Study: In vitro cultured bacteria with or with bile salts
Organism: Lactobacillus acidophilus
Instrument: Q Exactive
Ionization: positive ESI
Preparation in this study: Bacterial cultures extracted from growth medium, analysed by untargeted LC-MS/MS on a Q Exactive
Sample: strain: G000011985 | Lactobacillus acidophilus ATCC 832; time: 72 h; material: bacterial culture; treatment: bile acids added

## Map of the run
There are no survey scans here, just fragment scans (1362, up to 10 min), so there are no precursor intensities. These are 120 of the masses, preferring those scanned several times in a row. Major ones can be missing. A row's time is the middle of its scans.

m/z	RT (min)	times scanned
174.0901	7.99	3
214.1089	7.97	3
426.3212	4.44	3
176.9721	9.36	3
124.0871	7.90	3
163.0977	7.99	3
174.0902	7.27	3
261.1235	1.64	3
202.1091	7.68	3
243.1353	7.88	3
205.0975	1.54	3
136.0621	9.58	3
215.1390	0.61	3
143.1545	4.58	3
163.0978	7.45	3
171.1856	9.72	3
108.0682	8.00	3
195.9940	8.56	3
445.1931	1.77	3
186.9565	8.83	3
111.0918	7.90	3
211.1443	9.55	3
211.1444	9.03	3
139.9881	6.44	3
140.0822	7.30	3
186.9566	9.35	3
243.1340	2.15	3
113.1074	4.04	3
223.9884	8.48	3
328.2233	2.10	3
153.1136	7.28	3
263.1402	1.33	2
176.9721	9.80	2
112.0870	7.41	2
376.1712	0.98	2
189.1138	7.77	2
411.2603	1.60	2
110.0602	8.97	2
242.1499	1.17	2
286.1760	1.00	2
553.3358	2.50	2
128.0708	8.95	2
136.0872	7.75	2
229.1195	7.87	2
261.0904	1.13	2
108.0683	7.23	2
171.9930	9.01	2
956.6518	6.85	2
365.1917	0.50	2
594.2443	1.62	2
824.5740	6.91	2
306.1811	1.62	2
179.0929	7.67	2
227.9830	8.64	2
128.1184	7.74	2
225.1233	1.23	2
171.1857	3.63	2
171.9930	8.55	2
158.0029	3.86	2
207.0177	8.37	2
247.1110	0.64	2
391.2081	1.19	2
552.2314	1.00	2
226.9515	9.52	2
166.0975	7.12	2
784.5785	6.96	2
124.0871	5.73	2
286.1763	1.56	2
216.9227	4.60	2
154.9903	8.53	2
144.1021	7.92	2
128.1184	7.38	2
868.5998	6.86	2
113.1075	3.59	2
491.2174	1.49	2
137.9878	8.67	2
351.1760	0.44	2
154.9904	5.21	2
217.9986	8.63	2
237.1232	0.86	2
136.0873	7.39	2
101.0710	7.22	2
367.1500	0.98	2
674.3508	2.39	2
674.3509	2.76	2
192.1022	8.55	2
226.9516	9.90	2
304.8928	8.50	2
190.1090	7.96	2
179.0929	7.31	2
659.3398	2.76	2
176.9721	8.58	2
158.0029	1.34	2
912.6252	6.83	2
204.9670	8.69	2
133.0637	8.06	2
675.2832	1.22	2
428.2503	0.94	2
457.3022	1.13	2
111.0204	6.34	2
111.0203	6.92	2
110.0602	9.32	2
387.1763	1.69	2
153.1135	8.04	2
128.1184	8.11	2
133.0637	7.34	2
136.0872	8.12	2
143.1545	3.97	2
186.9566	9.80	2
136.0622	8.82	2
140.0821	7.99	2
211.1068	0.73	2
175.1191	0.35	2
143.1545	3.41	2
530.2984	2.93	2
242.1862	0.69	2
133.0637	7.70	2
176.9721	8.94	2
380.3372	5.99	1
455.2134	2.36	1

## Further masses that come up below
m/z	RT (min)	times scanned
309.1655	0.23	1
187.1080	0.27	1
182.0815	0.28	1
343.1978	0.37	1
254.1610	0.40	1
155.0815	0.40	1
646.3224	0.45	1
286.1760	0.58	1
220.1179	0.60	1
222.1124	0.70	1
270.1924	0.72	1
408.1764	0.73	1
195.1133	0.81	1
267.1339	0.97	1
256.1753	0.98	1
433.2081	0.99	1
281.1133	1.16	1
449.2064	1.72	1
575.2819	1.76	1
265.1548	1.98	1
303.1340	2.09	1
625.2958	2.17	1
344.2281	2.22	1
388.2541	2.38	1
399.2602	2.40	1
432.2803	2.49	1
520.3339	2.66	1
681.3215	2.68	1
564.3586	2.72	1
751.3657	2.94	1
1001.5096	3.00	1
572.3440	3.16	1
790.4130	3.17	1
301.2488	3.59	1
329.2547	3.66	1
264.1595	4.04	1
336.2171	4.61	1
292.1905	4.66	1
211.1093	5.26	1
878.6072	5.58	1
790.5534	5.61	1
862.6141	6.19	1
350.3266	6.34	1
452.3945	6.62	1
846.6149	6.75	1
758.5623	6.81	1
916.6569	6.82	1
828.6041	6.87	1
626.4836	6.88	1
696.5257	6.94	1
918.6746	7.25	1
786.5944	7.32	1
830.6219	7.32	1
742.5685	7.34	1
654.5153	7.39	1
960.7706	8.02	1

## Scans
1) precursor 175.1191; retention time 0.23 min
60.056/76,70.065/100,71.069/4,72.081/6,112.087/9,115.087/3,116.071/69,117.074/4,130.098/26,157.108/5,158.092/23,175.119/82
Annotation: Arginine, C6H14N4O2, [M+H]+, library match (level 2). SMILES N=C(N)NCCCC(N)C(=O)O. Compound class: Carboxylic acids and derivatives.
Assigned peaks:
70.065 = C4H8N+
72.081 = C4H10N+
112.087 = C5H10N3+
115.087 = C5H11N2O+
116.071 = C5H10NO2+ from *CCCC(N)C(=O)O
130.098 = C5H12N3O+
157.108 = C6H13N4O+
158.092 = C6H12N3O2+
175.119 = C6H15N4O2+ (precursor)

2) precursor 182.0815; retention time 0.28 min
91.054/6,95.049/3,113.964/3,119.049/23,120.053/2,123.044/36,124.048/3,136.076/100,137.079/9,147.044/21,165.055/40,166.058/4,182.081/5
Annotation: Level 2: Tyrosine | C9H11NO3 | [M+H]+ | NC(Cc1ccc(O)cc1)C(=O)O. Belongs to Carboxylic acids and derivatives.
Assigned peaks:
91.054 = C7H7+
95.049 = C6H7O+
119.049 = C8H7O+
123.044 = C7H7O2+
136.076 = C8H10NO+
147.044 = C9H7O2+
165.055 = C9H9O3+
182.081 = C9H12NO3+ (precursor)

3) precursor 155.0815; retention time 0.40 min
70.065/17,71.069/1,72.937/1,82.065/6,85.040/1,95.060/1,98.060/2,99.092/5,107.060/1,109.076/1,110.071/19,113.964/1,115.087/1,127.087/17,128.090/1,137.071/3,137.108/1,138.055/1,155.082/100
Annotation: [M+H]+ of C7H10N2O2; probably Cyclo-prolylglycine, O=C1NCC(=O)N2CCCC12 or a near isomer. (p = 0.86). Class: Carboxylic acids and derivatives.
Assigned peaks:
70.065 = C4H8N+
82.065 = C5H8N+
95.060 = C5H7N2+
98.060 = C5H8NO+
99.092 = C5H11N2+
127.087 = C6H11N2O+
137.071 = C7H9N2O+
138.055 = C7H8NO2+
155.082 = C7H11N2O2+ (precursor)

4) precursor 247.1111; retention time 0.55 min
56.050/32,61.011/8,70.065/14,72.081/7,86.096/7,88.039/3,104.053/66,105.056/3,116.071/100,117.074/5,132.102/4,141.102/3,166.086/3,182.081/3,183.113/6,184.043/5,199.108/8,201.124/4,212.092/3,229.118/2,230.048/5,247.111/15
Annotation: [M+H]+ of C10H18N2O3S; probably Methionylproline, CSCCC(N)C(=O)N1CCCC1C(=O)O or a near isomer. (p = 0.75). Class: Carboxylic acids and derivatives.
Assigned peaks:
56.050 = C3H6N+
61.011 = C2H5S+
70.065 = C4H8N+
72.081 = C4H10N+
86.096 = C5H12N+
104.053 = C4H10NS+
116.071 = C5H10NO2+
183.113 = C9H15N2O2+
184.043 = C8H10NO2S+
199.108 = C9H15N2O3+
247.111 = C10H19N2O3S+ (precursor)

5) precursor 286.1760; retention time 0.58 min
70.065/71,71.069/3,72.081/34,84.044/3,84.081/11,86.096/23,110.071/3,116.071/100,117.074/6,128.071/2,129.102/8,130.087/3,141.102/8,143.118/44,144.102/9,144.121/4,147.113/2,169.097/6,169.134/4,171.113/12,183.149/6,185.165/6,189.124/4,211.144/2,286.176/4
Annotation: [M+H]+ of C13H23N3O4; a weak lead is Ala-Val-Pro, CC(N)C(=O)NC(C(=O)N1CCCC1C(=O)O)C(C)C or something close to it. (p = 0.52). Class: Carboxylic acids and derivatives.
Candidates for C13H23N3O4 [M+H]+, with the chance of each:
Ala-Val-Pro, CC(N)C(=O)NC(C(=O)N1CCCC1C(=O)O)C(C)C (0.31)
Val-Ala-Pro, CC(NC(=O)C(N)C(C)C)C(=O)N1CCCC1C(=O)O (0.04)
CC(C)CC(N)C(=O)NCC(=O)N1CCCC1C(=O)O (0.04)
something else (0.61)
Assigned peaks:
70.065 = C4H8N+
72.081 = C4H10N+
84.081 = C5H10N+
86.096 = C5H12N+
116.071 = C5H10NO2+
129.102 = C6H13N2O+
141.102 = C7H13N2O+
143.118 = C7H15N2O+
144.102 = C7H14NO2+
169.097 = C8H13N2O2+
169.134 = C9H17N2O+
171.113 = C8H15N2O2+
183.149 = C10H19N2O+
185.165 = C10H21N2O+
286.176 = C13H24N3O4+ (precursor)

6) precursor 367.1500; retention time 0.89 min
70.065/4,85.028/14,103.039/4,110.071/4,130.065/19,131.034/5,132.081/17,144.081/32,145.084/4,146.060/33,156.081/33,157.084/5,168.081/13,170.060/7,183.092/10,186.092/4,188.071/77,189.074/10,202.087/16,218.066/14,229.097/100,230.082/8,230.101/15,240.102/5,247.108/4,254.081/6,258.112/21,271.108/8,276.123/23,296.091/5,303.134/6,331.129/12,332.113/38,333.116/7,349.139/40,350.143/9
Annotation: [M+H]+ of C17H22N2O7. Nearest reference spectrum 1-beta-D-Glucopyranosyl-L-tryptophan, NC(Cc1cn(C2OC(CO)C(O)C(O)C2O)c2ccccc12)C(=O)O; the fit is partial, so an isomer is as likely.
Assigned peaks:
85.028 = C4H5O2+
130.065 = C9H8N+
132.081 = C9H10N+
144.081 = C10H10N+
146.060 = C9H8NO+
156.081 = C11H10N+
168.081 = C12H10N+
170.060 = C11H8NO+
183.092 = C12H11N2+
186.092 = C12H12NO+
188.071 = C11H10NO2+
202.087 = C12H12NO2+
218.066 = C8H12NO6+
229.097 = C13H13N2O2+
230.082 = C13H12NO3+
240.102 = C15H14NO2+
258.112 = C15H16NO3+
276.123 = C15H18NO4+
303.134 = C16H19N2O4+
332.113 = C17H18NO6+

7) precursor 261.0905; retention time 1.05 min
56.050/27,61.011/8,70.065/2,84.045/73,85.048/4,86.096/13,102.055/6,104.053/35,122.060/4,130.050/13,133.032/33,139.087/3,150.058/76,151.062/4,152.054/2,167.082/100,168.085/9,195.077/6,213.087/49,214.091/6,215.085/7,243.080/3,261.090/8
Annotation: Level 2: PyroGlu-Met | C10H16N2O4S | [M+H]+ | CSCCC(NC(=O)C1CCC(=O)N1)C(=O)O No standard was run, so an isomer is possible.
Assigned peaks:
84.045 = C4H6NO+ from *C1CCC(=O)N1
86.096 = C5H12N+
102.055 = C4H8NO2+
104.053 = C4H10NS+
122.060 = C7H8NO+
130.050 = C5H8NO3+
133.032 = C5H9O2S+ from *C(CCSC)C(=O)O
139.087 = C7H11N2O+
150.058 = C5H12NO2S+ from *NC(CCSC)C(=O)O
167.082 = C8H11N2O2+
195.077 = C9H11N2O3+
213.087 = C9H13N2O4+
215.085 = C9H15N2O2S+
243.080 = C10H15N2O3S+
261.090 = C10H17N2O4S+ (precursor)

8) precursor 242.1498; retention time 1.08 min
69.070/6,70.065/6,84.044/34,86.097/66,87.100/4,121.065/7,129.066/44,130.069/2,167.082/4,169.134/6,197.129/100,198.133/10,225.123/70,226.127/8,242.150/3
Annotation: [M+H]+ of C11H19N3O3; a weak lead is CC(C)CC1NC(=O)C(CCC(N)=O)NC1=O or something close to it. (p = 0.63). Class: Carboxylic acids and derivatives.
Assigned peaks:
69.070 = C5H9+
70.065 = C4H8N+
84.044 = C4H6NO+
86.097 = C5H12N+
121.065 = C8H9O+
129.066 = C5H9N2O2+
167.082 = C8H11N2O2+
169.134 = C9H17N2O+
197.129 = C10H17N2O2+
225.123 = C11H17N2O3+
242.150 = C11H20N3O3+ (precursor)

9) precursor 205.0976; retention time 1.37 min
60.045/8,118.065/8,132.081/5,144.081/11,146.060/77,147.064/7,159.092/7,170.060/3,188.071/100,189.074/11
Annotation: [M+H]+, C11H12N2O2, NC(Cc1c[nH]c2ccccc12)C(=O)O, Tryptophan [level 2] Ambiguous: O=C(O)CNCc1c[nH]c2ccccc12 fits too. Belongs to Organoheterocyclic compounds / Indoles and derivatives.
Assigned peaks:
118.065 = C8H8N+
132.081 = C9H10N+
144.081 = C10H10N+
146.060 = C9H8NO+
159.092 = C10H11N2+
170.060 = C11H8NO+
188.071 = C11H10NO2+

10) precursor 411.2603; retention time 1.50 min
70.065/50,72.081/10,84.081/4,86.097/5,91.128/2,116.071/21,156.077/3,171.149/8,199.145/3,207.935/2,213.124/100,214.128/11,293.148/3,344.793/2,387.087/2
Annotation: [M+H]+ of C20H34N4O5; probably CC(C)C(N)C(=O)NC(C(=O)N1CCCC1C(=O)N1CCCC1C(=O)O)C(C)C or a near isomer. (p = 0.75). Class: Polypeptides.
Assigned peaks:
70.065 = C4H8N+
72.081 = C4H10N+
86.097 = C5H12N+
116.071 = C5H10NO2+
171.149 = C9H19N2O+
213.124 = C10H17N2O3+

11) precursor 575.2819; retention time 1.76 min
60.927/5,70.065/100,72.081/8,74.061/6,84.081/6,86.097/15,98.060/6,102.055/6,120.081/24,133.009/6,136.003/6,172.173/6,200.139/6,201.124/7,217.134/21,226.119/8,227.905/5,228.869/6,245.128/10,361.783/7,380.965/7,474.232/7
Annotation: [M+H]+ of C27H38N6O8; a weak lead is NC(=O)CCC(NC(=O)C1CCCN1C(=O)C1CCCN1C(=O)C(N)Cc1ccccc1)C(=O)NC(CO)C(=O)O or something close to it. (p = 0.52). Class: Polypeptides.
Assigned peaks:
70.065 = C4H8N+
72.081 = C4H10N+
74.061 = C3H8NO+
84.081 = C5H10N+
86.097 = C5H12N+
98.060 = C5H8NO+
102.055 = C4H8NO2+
120.081 = C8H10N+
200.139 = C9H18N3O2+
201.124 = C9H17N2O3+
217.134 = C13H17N2O+
226.119 = C10H16N3O3+

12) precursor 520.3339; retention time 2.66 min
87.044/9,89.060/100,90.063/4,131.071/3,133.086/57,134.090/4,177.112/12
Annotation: Level 2: undecaethylene glycol | C22H46O12 | [M+NH4]+ | O(CCOCCO)CCOCCOCCOCCOCCOCCOCCOCCOCCO.
Assigned peaks:
87.044 = C4H7O2+
89.060 = C4H9O2+ from *CCOCCO
131.071 = C6H11O3+
133.086 = C6H13O3+ from *CCOCCOCCO
177.112 = C8H17O4+ from *CCOCCOCCOCCO

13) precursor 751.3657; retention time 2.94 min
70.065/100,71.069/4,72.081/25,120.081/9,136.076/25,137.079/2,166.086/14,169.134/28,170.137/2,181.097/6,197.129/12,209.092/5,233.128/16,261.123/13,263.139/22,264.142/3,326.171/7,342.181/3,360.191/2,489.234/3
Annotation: [M+H]+ of C38H50N6O10; a weak lead is CC(C)C(NC(=O)C1CCCN1C(=O)C(N)Cc1ccc(O)cc1)C(=O)NC(CCC(=O)O)C(=O)N1CCCC1C(=O)NC(Cc1ccccc1)C(=O)O or something close to it. (p = 0.63). Class: Carboxylic acids and derivatives.
Assigned peaks:
70.065 = C4H8N+
72.081 = C4H10N+
120.081 = C8H10N+
136.076 = C8H10NO+
166.086 = C9H12NO2+
169.134 = C9H17N2O+
181.097 = C9H13N2O2+
197.129 = C10H17N2O2+
209.092 = C10H13N2O3+
233.128 = C13H17N2O2+
261.123 = C14H17N2O3+
263.139 = C14H19N2O3+
326.171 = C15H24N3O5+

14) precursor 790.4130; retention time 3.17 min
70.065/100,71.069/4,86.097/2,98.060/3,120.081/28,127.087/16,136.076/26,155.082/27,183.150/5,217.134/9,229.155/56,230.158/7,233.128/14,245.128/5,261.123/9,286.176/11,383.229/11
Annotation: [M+H]+ of C41H55N7O9; a weak lead is CCC(C)C(NC(=O)C1CCCN1C(=O)CNC(=O)C1CCCN1C(=O)C(Cc1ccccc1)NC(=O)C1CCCN1C(=O)C(N)Cc1ccc(O)cc1)C(=O)O or something close to it. (p = 0.70).
Assigned peaks:
70.065 = C4H8N+
120.081 = C8H10N+
127.087 = C6H11N2O+
136.076 = C8H10NO+
155.082 = C7H11N2O2+
183.150 = C10H19N2O+
217.134 = C13H17N2O+
229.155 = C11H21N2O3+
233.128 = C13H17N2O2+
245.128 = C14H17N2O2+
261.123 = C14H17N2O3+
286.176 = C13H24N3O4+

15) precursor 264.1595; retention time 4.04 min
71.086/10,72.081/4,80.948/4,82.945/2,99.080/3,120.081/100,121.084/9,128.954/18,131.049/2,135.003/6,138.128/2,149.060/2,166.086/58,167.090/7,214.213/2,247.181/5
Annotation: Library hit: Phe-C6:0; C15H21NO3; [M+H]+; CCCCCC(=O)NC(Cc1ccccc1)C(=O)O.
Assigned peaks:
71.086 = C5H11+ from *CCCCC
99.080 = C6H11O+ from *C(=O)CCCCC
120.081 = C8H10N+ phenylalanine immonium
131.049 = C9H7O+
149.060 = C9H9O2+ from *C(Cc1ccccc1)C(=O)O
166.086 = C9H12NO2+ from *NC(Cc1ccccc1)C(=O)O

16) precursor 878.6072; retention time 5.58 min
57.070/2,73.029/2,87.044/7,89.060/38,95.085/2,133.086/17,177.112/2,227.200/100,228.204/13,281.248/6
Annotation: [M+NH4]+ of C42H84O17; probably CCCCCCCCCCCC(=O)OCCOCCOCCOCCOCCOCCOCCOCCOCCOCCOCCOCCOCCOCCOCCO or a near isomer. (p = 0.75). Class: Fatty Acyls.
Assigned peaks:
87.044 = C4H7O2+
89.060 = C4H9O2+
133.086 = C6H13O3+
227.200 = C14H27O2+
281.248 = C18H33O2+

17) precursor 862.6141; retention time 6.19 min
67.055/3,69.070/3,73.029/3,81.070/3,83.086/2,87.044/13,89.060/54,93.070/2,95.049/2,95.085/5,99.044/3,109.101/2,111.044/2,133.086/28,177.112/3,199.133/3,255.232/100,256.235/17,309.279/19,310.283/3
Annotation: [M+NH4]+ of C42H84O16; probably CCCCCCCCCCCCCC(=O)OCCOCCOCCOCCOCCOCCOCCOCCOCCOCCOCCOCCOCCOCCO or a near isomer. (p = 0.73). Class: Fatty Acyls.
Assigned peaks:
87.044 = C4H7O2+
89.060 = C4H9O2+
95.085 = C7H11+
133.086 = C6H13O3+
255.232 = C16H31O2+
309.279 = C20H37O2+

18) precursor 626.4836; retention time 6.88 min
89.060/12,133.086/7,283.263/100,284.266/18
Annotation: [M+NH4]+ of C32H64O10; probably CCCCCCCCCCCCCCCC(=O)OCCOCCOCCOCCOCCOCCOCCOCCO or a near isomer. (p = 0.79). Class: Fatty Acyls.
Assigned peaks:
89.060 = C4H9O2+
133.086 = C6H13O3+
283.263 = C18H35O2+

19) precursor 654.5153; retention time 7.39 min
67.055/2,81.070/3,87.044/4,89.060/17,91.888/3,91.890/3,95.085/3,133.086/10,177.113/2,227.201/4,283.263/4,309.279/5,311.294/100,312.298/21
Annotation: [M+NH4]+ of C34H68O10; probably CCCCCCCCCCCCCCCCCC(=O)OCCOCCOCCOCCOCCOCCOCCOCCO or a near isomer. (p = 0.72). Class: Fatty Acyls.
Assigned peaks:
283.263 = C18H35O2+
309.279 = C20H37O2+
311.294 = C20H39O2+

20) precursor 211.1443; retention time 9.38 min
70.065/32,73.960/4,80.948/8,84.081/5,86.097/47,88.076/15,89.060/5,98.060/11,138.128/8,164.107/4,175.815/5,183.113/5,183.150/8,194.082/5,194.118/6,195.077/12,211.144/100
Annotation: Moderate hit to Cyclo(proline-leucine), CC(C)CC1NC(=O)C2CCCN2C1=O; C11H18N2O2 as [M+H]+. The formula is firmer than the structure. Compound class: Carboxylic acids and derivatives.
Assigned peaks:
70.065 = C4H8N+
86.097 = C5H12N+
98.060 = C5H8NO+
138.128 = C9H16N+
183.150 = C10H19N2O+
194.118 = C11H16NO2+
211.144 = C11H19N2O2+ (precursor)

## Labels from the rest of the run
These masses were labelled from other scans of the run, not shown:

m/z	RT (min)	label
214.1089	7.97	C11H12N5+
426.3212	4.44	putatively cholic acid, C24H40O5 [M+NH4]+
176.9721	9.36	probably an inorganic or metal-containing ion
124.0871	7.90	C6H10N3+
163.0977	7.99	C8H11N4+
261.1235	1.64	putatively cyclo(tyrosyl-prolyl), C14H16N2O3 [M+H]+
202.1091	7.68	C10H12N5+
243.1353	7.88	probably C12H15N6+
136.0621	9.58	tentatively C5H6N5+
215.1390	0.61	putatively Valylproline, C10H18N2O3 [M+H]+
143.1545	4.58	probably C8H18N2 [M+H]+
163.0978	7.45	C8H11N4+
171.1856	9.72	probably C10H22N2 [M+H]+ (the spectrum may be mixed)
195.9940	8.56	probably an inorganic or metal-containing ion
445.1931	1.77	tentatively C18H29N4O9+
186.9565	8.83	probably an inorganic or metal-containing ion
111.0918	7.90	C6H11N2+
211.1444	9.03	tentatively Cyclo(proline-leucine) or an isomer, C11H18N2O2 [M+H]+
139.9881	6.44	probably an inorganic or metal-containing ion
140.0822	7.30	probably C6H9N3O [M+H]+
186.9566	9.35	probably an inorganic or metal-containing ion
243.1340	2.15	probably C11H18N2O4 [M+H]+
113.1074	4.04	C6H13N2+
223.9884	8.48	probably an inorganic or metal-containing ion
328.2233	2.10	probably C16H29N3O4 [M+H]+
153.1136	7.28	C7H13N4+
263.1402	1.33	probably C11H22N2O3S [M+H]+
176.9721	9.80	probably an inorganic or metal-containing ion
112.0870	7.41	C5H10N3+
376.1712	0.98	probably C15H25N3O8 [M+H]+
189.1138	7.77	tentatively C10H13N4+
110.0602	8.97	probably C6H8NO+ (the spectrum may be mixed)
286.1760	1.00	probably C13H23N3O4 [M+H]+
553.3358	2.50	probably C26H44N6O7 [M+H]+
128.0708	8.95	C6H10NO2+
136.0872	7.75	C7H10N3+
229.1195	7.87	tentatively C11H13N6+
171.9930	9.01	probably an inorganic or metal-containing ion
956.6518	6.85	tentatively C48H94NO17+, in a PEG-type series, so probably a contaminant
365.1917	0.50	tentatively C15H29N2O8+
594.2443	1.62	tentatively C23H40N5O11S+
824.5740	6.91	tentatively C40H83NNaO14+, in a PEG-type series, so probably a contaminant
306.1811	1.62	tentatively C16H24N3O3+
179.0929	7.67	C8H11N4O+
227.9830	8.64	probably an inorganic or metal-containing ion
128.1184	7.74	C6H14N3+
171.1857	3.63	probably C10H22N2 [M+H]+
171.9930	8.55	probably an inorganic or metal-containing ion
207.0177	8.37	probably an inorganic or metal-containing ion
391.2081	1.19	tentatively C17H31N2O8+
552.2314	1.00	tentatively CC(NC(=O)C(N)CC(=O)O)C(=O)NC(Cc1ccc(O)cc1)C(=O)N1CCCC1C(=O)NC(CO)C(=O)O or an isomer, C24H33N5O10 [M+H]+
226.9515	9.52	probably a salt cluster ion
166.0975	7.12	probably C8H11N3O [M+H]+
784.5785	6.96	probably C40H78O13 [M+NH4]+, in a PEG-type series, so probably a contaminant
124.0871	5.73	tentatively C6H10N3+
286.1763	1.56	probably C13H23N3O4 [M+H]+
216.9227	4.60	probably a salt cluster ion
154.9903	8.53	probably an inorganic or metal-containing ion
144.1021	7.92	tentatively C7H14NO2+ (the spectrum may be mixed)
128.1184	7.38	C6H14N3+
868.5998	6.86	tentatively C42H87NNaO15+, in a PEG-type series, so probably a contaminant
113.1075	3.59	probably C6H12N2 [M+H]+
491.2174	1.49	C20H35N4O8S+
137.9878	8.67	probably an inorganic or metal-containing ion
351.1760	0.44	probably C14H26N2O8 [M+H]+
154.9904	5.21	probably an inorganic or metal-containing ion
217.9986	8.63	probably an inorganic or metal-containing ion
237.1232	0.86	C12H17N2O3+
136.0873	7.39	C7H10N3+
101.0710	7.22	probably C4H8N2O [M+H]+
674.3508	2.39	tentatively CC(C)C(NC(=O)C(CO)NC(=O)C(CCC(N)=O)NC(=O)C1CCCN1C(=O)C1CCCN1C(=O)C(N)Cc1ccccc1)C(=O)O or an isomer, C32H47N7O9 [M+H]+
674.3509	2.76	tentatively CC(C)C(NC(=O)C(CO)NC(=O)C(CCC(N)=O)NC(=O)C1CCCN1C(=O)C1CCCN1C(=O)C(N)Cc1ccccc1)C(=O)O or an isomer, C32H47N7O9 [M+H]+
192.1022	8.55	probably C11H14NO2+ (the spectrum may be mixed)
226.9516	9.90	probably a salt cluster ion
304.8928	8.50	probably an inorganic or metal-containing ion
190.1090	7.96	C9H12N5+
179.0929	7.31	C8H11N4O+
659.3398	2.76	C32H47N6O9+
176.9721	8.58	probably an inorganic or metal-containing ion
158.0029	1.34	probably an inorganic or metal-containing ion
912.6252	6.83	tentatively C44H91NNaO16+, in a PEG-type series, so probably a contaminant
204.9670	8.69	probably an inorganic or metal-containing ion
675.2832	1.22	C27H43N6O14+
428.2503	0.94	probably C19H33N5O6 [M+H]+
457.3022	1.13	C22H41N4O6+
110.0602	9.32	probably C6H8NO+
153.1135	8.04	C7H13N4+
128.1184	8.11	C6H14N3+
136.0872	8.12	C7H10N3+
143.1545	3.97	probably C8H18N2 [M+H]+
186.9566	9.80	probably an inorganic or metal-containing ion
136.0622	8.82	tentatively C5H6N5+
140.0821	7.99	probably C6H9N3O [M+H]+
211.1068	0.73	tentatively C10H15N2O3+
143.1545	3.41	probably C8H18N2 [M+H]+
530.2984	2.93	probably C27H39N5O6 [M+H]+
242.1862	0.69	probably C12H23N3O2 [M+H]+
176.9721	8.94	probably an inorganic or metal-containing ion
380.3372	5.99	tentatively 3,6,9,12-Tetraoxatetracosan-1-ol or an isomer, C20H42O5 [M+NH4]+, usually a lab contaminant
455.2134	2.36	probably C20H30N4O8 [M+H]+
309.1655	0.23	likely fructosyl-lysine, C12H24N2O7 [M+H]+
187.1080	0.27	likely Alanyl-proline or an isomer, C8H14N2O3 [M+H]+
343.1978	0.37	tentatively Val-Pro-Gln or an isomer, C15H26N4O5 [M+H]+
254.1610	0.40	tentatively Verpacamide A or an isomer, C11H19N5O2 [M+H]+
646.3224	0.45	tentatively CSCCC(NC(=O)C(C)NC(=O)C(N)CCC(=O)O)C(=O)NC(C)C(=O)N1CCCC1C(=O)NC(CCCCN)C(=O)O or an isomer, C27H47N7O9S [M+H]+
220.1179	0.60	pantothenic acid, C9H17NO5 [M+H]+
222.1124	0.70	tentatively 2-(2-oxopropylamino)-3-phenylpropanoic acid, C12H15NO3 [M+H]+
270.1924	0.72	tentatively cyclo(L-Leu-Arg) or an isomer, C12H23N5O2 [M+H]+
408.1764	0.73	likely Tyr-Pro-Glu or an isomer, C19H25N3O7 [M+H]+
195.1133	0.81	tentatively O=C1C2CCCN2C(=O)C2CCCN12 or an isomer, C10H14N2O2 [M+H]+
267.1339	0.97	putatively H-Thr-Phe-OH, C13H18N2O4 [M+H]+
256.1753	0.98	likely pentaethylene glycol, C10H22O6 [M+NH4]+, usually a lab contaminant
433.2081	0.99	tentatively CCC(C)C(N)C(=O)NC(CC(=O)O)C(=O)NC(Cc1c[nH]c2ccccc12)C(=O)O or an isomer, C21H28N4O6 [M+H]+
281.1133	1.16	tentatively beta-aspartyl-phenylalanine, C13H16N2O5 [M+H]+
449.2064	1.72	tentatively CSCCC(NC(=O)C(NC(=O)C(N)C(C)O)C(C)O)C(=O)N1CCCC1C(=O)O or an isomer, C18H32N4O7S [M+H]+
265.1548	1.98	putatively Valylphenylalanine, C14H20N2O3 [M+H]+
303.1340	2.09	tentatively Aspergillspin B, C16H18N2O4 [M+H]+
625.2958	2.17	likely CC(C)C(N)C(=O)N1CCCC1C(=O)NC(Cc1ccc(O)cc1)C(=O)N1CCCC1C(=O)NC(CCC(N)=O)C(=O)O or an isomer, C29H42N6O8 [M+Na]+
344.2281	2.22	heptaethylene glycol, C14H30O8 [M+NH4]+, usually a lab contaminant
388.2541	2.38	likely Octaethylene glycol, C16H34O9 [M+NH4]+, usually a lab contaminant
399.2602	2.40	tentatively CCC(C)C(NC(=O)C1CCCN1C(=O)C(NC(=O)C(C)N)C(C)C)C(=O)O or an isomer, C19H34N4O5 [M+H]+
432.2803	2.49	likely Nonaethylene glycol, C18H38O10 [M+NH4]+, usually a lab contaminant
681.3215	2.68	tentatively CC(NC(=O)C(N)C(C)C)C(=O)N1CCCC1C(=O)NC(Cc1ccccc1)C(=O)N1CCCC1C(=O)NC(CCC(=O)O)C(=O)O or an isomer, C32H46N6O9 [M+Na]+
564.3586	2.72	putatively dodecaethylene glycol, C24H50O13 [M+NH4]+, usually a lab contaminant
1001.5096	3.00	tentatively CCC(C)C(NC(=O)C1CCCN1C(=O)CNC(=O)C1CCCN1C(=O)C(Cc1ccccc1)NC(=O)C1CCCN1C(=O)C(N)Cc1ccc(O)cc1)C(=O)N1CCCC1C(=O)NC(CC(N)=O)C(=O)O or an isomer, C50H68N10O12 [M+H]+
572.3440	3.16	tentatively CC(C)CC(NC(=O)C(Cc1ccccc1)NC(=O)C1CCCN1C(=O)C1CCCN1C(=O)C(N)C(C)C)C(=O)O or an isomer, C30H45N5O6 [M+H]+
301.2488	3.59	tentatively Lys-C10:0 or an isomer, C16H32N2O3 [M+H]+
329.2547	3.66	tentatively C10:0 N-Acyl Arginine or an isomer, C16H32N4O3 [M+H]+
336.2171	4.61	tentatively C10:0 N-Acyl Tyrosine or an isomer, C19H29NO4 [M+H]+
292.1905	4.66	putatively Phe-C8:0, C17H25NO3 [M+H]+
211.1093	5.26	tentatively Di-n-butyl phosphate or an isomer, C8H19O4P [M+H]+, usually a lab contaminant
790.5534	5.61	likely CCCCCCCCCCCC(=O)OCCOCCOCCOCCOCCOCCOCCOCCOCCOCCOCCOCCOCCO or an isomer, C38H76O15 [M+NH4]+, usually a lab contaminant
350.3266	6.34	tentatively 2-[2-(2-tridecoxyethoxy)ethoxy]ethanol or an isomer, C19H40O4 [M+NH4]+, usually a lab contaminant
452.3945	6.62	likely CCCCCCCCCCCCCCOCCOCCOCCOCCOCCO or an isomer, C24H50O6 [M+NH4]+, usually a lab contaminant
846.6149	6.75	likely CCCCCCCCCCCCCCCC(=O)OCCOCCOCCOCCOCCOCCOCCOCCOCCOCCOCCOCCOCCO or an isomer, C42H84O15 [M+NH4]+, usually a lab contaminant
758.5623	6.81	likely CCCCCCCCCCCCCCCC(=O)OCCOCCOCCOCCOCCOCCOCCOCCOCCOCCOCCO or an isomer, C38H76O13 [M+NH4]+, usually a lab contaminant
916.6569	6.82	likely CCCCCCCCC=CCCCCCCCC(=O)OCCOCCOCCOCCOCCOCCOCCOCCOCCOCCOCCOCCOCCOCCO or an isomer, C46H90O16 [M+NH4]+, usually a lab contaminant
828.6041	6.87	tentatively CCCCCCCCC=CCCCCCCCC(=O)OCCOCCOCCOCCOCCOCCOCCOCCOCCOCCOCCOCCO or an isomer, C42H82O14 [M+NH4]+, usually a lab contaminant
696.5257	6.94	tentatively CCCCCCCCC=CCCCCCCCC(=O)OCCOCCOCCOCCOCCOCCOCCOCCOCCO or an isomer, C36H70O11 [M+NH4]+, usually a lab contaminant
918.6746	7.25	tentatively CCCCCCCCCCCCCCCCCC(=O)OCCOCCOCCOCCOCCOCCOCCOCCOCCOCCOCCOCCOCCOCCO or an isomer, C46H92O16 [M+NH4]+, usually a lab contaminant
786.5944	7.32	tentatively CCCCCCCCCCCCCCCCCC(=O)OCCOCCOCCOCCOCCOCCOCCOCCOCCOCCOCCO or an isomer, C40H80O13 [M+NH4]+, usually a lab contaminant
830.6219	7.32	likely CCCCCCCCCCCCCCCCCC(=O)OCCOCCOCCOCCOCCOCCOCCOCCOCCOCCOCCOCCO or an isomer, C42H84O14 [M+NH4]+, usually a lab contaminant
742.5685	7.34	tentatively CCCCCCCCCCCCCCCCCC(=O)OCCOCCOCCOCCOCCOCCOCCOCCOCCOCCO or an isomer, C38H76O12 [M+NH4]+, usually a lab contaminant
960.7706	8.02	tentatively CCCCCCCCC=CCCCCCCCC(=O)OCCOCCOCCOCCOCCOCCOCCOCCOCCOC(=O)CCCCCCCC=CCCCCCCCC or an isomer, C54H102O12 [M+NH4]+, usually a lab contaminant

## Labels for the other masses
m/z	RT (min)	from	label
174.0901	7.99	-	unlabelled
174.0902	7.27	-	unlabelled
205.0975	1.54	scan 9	putatively Tryptophan or an isomer, C11H12N2O2 [M+H]+
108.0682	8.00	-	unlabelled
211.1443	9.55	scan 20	tentatively Cyclo(proline-leucine) or an isomer, C11H18N2O2 [M+H]+
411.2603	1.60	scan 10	likely CC(C)C(N)C(=O)NC(C(=O)N1CCCC1C(=O)N1CCCC1C(=O)O)C(C)C or an isomer, C20H34N4O5 [M+H]+
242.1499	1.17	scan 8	tentatively CC(C)CC1NC(=O)C(CCC(N)=O)NC1=O or an isomer, C11H19N3O3 [M+H]+
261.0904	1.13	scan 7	putatively PyroGlu-Met, C10H16N2O4S [M+H]+
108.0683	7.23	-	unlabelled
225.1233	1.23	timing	probably [M+H-NH3]+ of the molecule that gives 242.1499 (tentatively CC(C)CC1NC(=O)C(CCC(N)=O)NC1=O or an isomer)
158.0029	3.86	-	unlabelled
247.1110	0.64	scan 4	likely Methionylproline or an isomer, C10H18N2O3S [M+H]+
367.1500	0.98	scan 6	tentatively 1-beta-D-Glucopyranosyl-L-tryptophan or an isomer, C17H22N2O7 [M+H]+
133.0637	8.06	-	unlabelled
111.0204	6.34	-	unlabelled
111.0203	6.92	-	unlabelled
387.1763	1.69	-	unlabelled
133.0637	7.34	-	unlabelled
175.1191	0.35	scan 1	putatively Arginine, C6H14N4O2 [M+H]+
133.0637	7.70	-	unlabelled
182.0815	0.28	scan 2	putatively Tyrosine, C9H11NO3 [M+H]+
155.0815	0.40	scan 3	likely Cyclo-prolylglycine or an isomer, C7H10N2O2 [M+H]+
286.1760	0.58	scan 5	tentatively Ala-Val-Pro or an isomer, C13H23N3O4 [M+H]+
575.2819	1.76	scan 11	tentatively NC(=O)CCC(NC(=O)C1CCCN1C(=O)C1CCCN1C(=O)C(N)Cc1ccccc1)C(=O)NC(CO)C(=O)O or an isomer, C27H38N6O8 [M+H]+
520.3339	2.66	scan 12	putatively undecaethylene glycol, C22H46O12 [M+NH4]+, usually a lab contaminant
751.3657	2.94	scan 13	tentatively CC(C)C(NC(=O)C1CCCN1C(=O)C(N)Cc1ccc(O)cc1)C(=O)NC(CCC(=O)O)C(=O)N1CCCC1C(=O)NC(Cc1ccccc1)C(=O)O or an isomer, C38H50N6O10 [M+H]+
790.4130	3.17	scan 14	tentatively CCC(C)C(NC(=O)C1CCCN1C(=O)CNC(=O)C1CCCN1C(=O)C(Cc1ccccc1)NC(=O)C1CCCN1C(=O)C(N)Cc1ccc(O)cc1)C(=O)O or an isomer, C41H55N7O9 [M+H]+
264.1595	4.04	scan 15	putatively Phe-C6:0, C15H21NO3 [M+H]+
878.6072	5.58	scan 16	likely CCCCCCCCCCCC(=O)OCCOCCOCCOCCOCCOCCOCCOCCOCCOCCOCCOCCOCCOCCOCCO or an isomer, C42H84O17 [M+NH4]+, usually a lab contaminant
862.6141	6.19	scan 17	likely CCCCCCCCCCCCCC(=O)OCCOCCOCCOCCOCCOCCOCCOCCOCCOCCOCCOCCOCCOCCO or an isomer, C42H84O16 [M+NH4]+, usually a lab contaminant
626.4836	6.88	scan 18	likely CCCCCCCCCCCCCCCC(=O)OCCOCCOCCOCCOCCOCCOCCOCCO or an isomer, C32H64O10 [M+NH4]+, usually a lab contaminant
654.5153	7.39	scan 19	likely CCCCCCCCCCCCCCCCCC(=O)OCCOCCOCCOCCOCCOCCOCCOCCO or an isomer, C34H68O10 [M+NH4]+, usually a lab contaminant

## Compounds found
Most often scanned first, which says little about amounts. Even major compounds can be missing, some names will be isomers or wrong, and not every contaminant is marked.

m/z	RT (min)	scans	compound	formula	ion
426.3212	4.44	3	putatively cholic acid	C24H40O5	[M+NH4]+
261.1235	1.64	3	putatively cyclo(tyrosyl-prolyl)	C14H16N2O3	[M+H]+
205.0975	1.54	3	putatively Tryptophan or an isomer	C11H12N2O2	[M+H]+
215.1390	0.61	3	putatively Valylproline	C10H18N2O3	[M+H]+
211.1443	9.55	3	tentatively Cyclo(proline-leucine) or an isomer	C11H18N2O2	[M+H]+
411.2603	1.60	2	likely CC(C)C(N)C(=O)NC(C(=O)N1CCCC1C(=O)N1CCCC1C(=O)O)C(C)C or an isomer	C20H34N4O5	[M+H]+
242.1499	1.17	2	tentatively CC(C)CC1NC(=O)C(CCC(N)=O)NC1=O or an isomer	C11H19N3O3	[M+H]+
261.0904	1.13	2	putatively PyroGlu-Met	C10H16N2O4S	[M+H]+
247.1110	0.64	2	likely Methionylproline or an isomer	C10H18N2O3S	[M+H]+
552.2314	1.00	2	tentatively CC(NC(=O)C(N)CC(=O)O)C(=O)NC(Cc1ccc(O)cc1)C(=O)N1CCCC1C(=O)NC(CO)C(=O)O or an isomer	C24H33N5O10	[M+H]+
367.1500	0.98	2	tentatively 1-beta-D-Glucopyranosyl-L-tryptophan or an isomer	C17H22N2O7	[M+H]+
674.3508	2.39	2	tentatively CC(C)C(NC(=O)C(CO)NC(=O)C(CCC(N)=O)NC(=O)C1CCCN1C(=O)C1CCCN1C(=O)C(N)Cc1ccccc1)C(=O)O or an isomer	C32H47N7O9	[M+H]+
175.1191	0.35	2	putatively Arginine	C6H14N4O2	[M+H]+
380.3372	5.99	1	tentatively 3,6,9,12-Tetraoxatetracosan-1-ol or an isomer, usually a lab contaminant	C20H42O5	[M+NH4]+
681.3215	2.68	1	tentatively CC(NC(=O)C(N)C(C)C)C(=O)N1CCCC1C(=O)NC(Cc1ccccc1)C(=O)N1CCCC1C(=O)NC(CCC(=O)O)C(=O)O or an isomer	C32H46N6O9	[M+Na]+
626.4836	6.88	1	likely CCCCCCCCCCCCCCCC(=O)OCCOCCOCCOCCOCCOCCOCCOCCO or an isomer, usually a lab contaminant	C32H64O10	[M+NH4]+
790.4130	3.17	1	tentatively CCC(C)C(NC(=O)C1CCCN1C(=O)CNC(=O)C1CCCN1C(=O)C(Cc1ccccc1)NC(=O)C1CCCN1C(=O)C(N)Cc1ccc(O)cc1)C(=O)O or an isomer	C41H55N7O9	[M+H]+
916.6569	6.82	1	likely CCCCCCCCC=CCCCCCCCC(=O)OCCOCCOCCOCCOCCOCCOCCOCCOCCOCCOCCOCCOCCOCCO or an isomer, usually a lab contaminant	C46H90O16	[M+NH4]+
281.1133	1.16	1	tentatively beta-aspartyl-phenylalanine	C13H16N2O5	[M+H]+
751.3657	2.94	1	tentatively CC(C)C(NC(=O)C1CCCN1C(=O)C(N)Cc1ccc(O)cc1)C(=O)NC(CCC(=O)O)C(=O)N1CCCC1C(=O)NC(Cc1ccccc1)C(=O)O or an isomer	C38H50N6O10	[M+H]+
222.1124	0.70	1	tentatively 2-(2-oxopropylamino)-3-phenylpropanoic acid	C12H15NO3	[M+H]+
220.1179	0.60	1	pantothenic acid	C9H17NO5	[M+H]+
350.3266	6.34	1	tentatively 2-[2-(2-tridecoxyethoxy)ethoxy]ethanol or an isomer, usually a lab contaminant	C19H40O4	[M+NH4]+
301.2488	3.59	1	tentatively Lys-C10:0 or an isomer	C16H32N2O3	[M+H]+
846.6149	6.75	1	likely CCCCCCCCCCCCCCCC(=O)OCCOCCOCCOCCOCCOCCOCCOCCOCCOCCOCCOCCOCCO or an isomer, usually a lab contaminant	C42H84O15	[M+NH4]+
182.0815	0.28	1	putatively Tyrosine	C9H11NO3	[M+H]+
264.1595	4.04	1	putatively Phe-C6:0	C15H21NO3	[M+H]+
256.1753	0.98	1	likely pentaethylene glycol, usually a lab contaminant	C10H22O6	[M+NH4]+
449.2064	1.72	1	tentatively CSCCC(NC(=O)C(NC(=O)C(N)C(C)O)C(C)O)C(=O)N1CCCC1C(=O)O or an isomer	C18H32N4O7S	[M+H]+
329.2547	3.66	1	tentatively C10:0 N-Acyl Arginine or an isomer	C16H32N4O3	[M+H]+
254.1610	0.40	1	tentatively Verpacamide A or an isomer	C11H19N5O2	[M+H]+
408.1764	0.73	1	likely Tyr-Pro-Glu or an isomer	C19H25N3O7	[M+H]+
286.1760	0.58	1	tentatively Ala-Val-Pro or an isomer	C13H23N3O4	[M+H]+
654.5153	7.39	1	likely CCCCCCCCCCCCCCCCCC(=O)OCCOCCOCCOCCOCCOCCOCCOCCO or an isomer, usually a lab contaminant	C34H68O10	[M+NH4]+
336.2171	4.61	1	tentatively C10:0 N-Acyl Tyrosine or an isomer	C19H29NO4	[M+H]+
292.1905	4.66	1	putatively Phe-C8:0	C17H25NO3	[M+H]+
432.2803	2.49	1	likely Nonaethylene glycol, usually a lab contaminant	C18H38O10	[M+NH4]+
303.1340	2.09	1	tentatively Aspergillspin B	C16H18N2O4	[M+H]+
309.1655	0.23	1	likely fructosyl-lysine	C12H24N2O7	[M+H]+
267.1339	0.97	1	putatively H-Thr-Phe-OH	C13H18N2O4	[M+H]+
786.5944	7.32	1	tentatively CCCCCCCCCCCCCCCCCC(=O)OCCOCCOCCOCCOCCOCCOCCOCCOCCOCCOCCO or an isomer, usually a lab contaminant	C40H80O13	[M+NH4]+
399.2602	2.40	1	tentatively CCC(C)C(NC(=O)C1CCCN1C(=O)C(NC(=O)C(C)N)C(C)C)C(=O)O or an isomer	C19H34N4O5	[M+H]+
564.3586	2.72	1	putatively dodecaethylene glycol, usually a lab contaminant	C24H50O13	[M+NH4]+
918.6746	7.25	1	tentatively CCCCCCCCCCCCCCCCCC(=O)OCCOCCOCCOCCOCCOCCOCCOCCOCCOCCOCCOCCOCCOCCO or an isomer, usually a lab contaminant	C46H92O16	[M+NH4]+
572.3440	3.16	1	tentatively CC(C)CC(NC(=O)C(Cc1ccccc1)NC(=O)C1CCCN1C(=O)C1CCCN1C(=O)C(N)C(C)C)C(=O)O or an isomer	C30H45N5O6	[M+H]+
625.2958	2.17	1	likely CC(C)C(N)C(=O)N1CCCC1C(=O)NC(Cc1ccc(O)cc1)C(=O)N1CCCC1C(=O)NC(CCC(N)=O)C(=O)O or an isomer	C29H42N6O8	[M+Na]+
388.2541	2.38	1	likely Octaethylene glycol, usually a lab contaminant	C16H34O9	[M+NH4]+
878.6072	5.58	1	likely CCCCCCCCCCCC(=O)OCCOCCOCCOCCOCCOCCOCCOCCOCCOCCOCCOCCOCCOCCOCCO or an isomer, usually a lab contaminant	C42H84O17	[M+NH4]+
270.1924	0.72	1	tentatively cyclo(L-Leu-Arg) or an isomer	C12H23N5O2	[M+H]+
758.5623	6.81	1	likely CCCCCCCCCCCCCCCC(=O)OCCOCCOCCOCCOCCOCCOCCOCCOCCOCCOCCO or an isomer, usually a lab contaminant	C38H76O13	[M+NH4]+
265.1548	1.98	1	putatively Valylphenylalanine	C14H20N2O3	[M+H]+
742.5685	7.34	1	tentatively CCCCCCCCCCCCCCCCCC(=O)OCCOCCOCCOCCOCCOCCOCCOCCOCCOCCO or an isomer, usually a lab contaminant	C38H76O12	[M+NH4]+
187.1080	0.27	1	likely Alanyl-proline or an isomer	C8H14N2O3	[M+H]+
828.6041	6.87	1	tentatively CCCCCCCCC=CCCCCCCCC(=O)OCCOCCOCCOCCOCCOCCOCCOCCOCCOCCOCCOCCO or an isomer, usually a lab contaminant	C42H82O14	[M+NH4]+
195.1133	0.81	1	tentatively O=C1C2CCCN2C(=O)C2CCCN12 or an isomer	C10H14N2O2	[M+H]+
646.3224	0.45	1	tentatively CSCCC(NC(=O)C(C)NC(=O)C(N)CCC(=O)O)C(=O)NC(C)C(=O)N1CCCC1C(=O)NC(CCCCN)C(=O)O or an isomer	C27H47N7O9S	[M+H]+
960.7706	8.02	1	tentatively CCCCCCCCC=CCCCCCCCC(=O)OCCOCCOCCOCCOCCOCCOCCOCCOCCOC(=O)CCCCCCCC=CCCCCCCCC or an isomer, usually a lab contaminant	C54H102O12	[M+NH4]+
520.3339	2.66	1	putatively undecaethylene glycol, usually a lab contaminant	C22H46O12	[M+NH4]+
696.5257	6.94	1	tentatively CCCCCCCCC=CCCCCCCCC(=O)OCCOCCOCCOCCOCCOCCOCCOCCOCCO or an isomer, usually a lab contaminant	C36H70O11	[M+NH4]+
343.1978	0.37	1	tentatively Val-Pro-Gln or an isomer	C15H26N4O5	[M+H]+
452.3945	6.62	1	likely CCCCCCCCCCCCCCOCCOCCOCCOCCOCCO or an isomer, usually a lab contaminant	C24H50O6	[M+NH4]+
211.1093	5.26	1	tentatively Di-n-butyl phosphate or an isomer, usually a lab contaminant	C8H19O4P	[M+H]+
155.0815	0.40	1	likely Cyclo-prolylglycine or an isomer	C7H10N2O2	[M+H]+
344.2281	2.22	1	heptaethylene glycol, usually a lab contaminant	C14H30O8	[M+NH4]+
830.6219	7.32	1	likely CCCCCCCCCCCCCCCCCC(=O)OCCOCCOCCOCCOCCOCCOCCOCCOCCOCCOCCOCCO or an isomer, usually a lab contaminant	C42H84O14	[M+NH4]+
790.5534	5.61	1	likely CCCCCCCCCCCC(=O)OCCOCCOCCOCCOCCOCCOCCOCCOCCOCCOCCOCCOCCO or an isomer, usually a lab contaminant	C38H76O15	[M+NH4]+
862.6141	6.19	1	likely CCCCCCCCCCCCCC(=O)OCCOCCOCCOCCOCCOCCOCCOCCOCCOCCOCCOCCOCCOCCO or an isomer, usually a lab contaminant	C42H84O16	[M+NH4]+
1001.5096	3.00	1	tentatively CCC(C)C(NC(=O)C1CCCN1C(=O)CNC(=O)C1CCCN1C(=O)C(Cc1ccccc1)NC(=O)C1CCCN1C(=O)C(N)Cc1ccc(O)cc1)C(=O)N1CCCC1C(=O)NC(CC(N)=O)C(=O)O or an isomer	C50H68N10O12	[M+H]+
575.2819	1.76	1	tentatively NC(=O)CCC(NC(=O)C1CCCN1C(=O)C1CCCN1C(=O)C(N)Cc1ccccc1)C(=O)NC(CO)C(=O)O or an isomer	C27H38N6O8	[M+H]+
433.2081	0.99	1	tentatively CCC(C)C(N)C(=O)NC(CC(=O)O)C(=O)NC(Cc1c[nH]c2ccccc12)C(=O)O or an isomer	C21H28N4O6	[M+H]+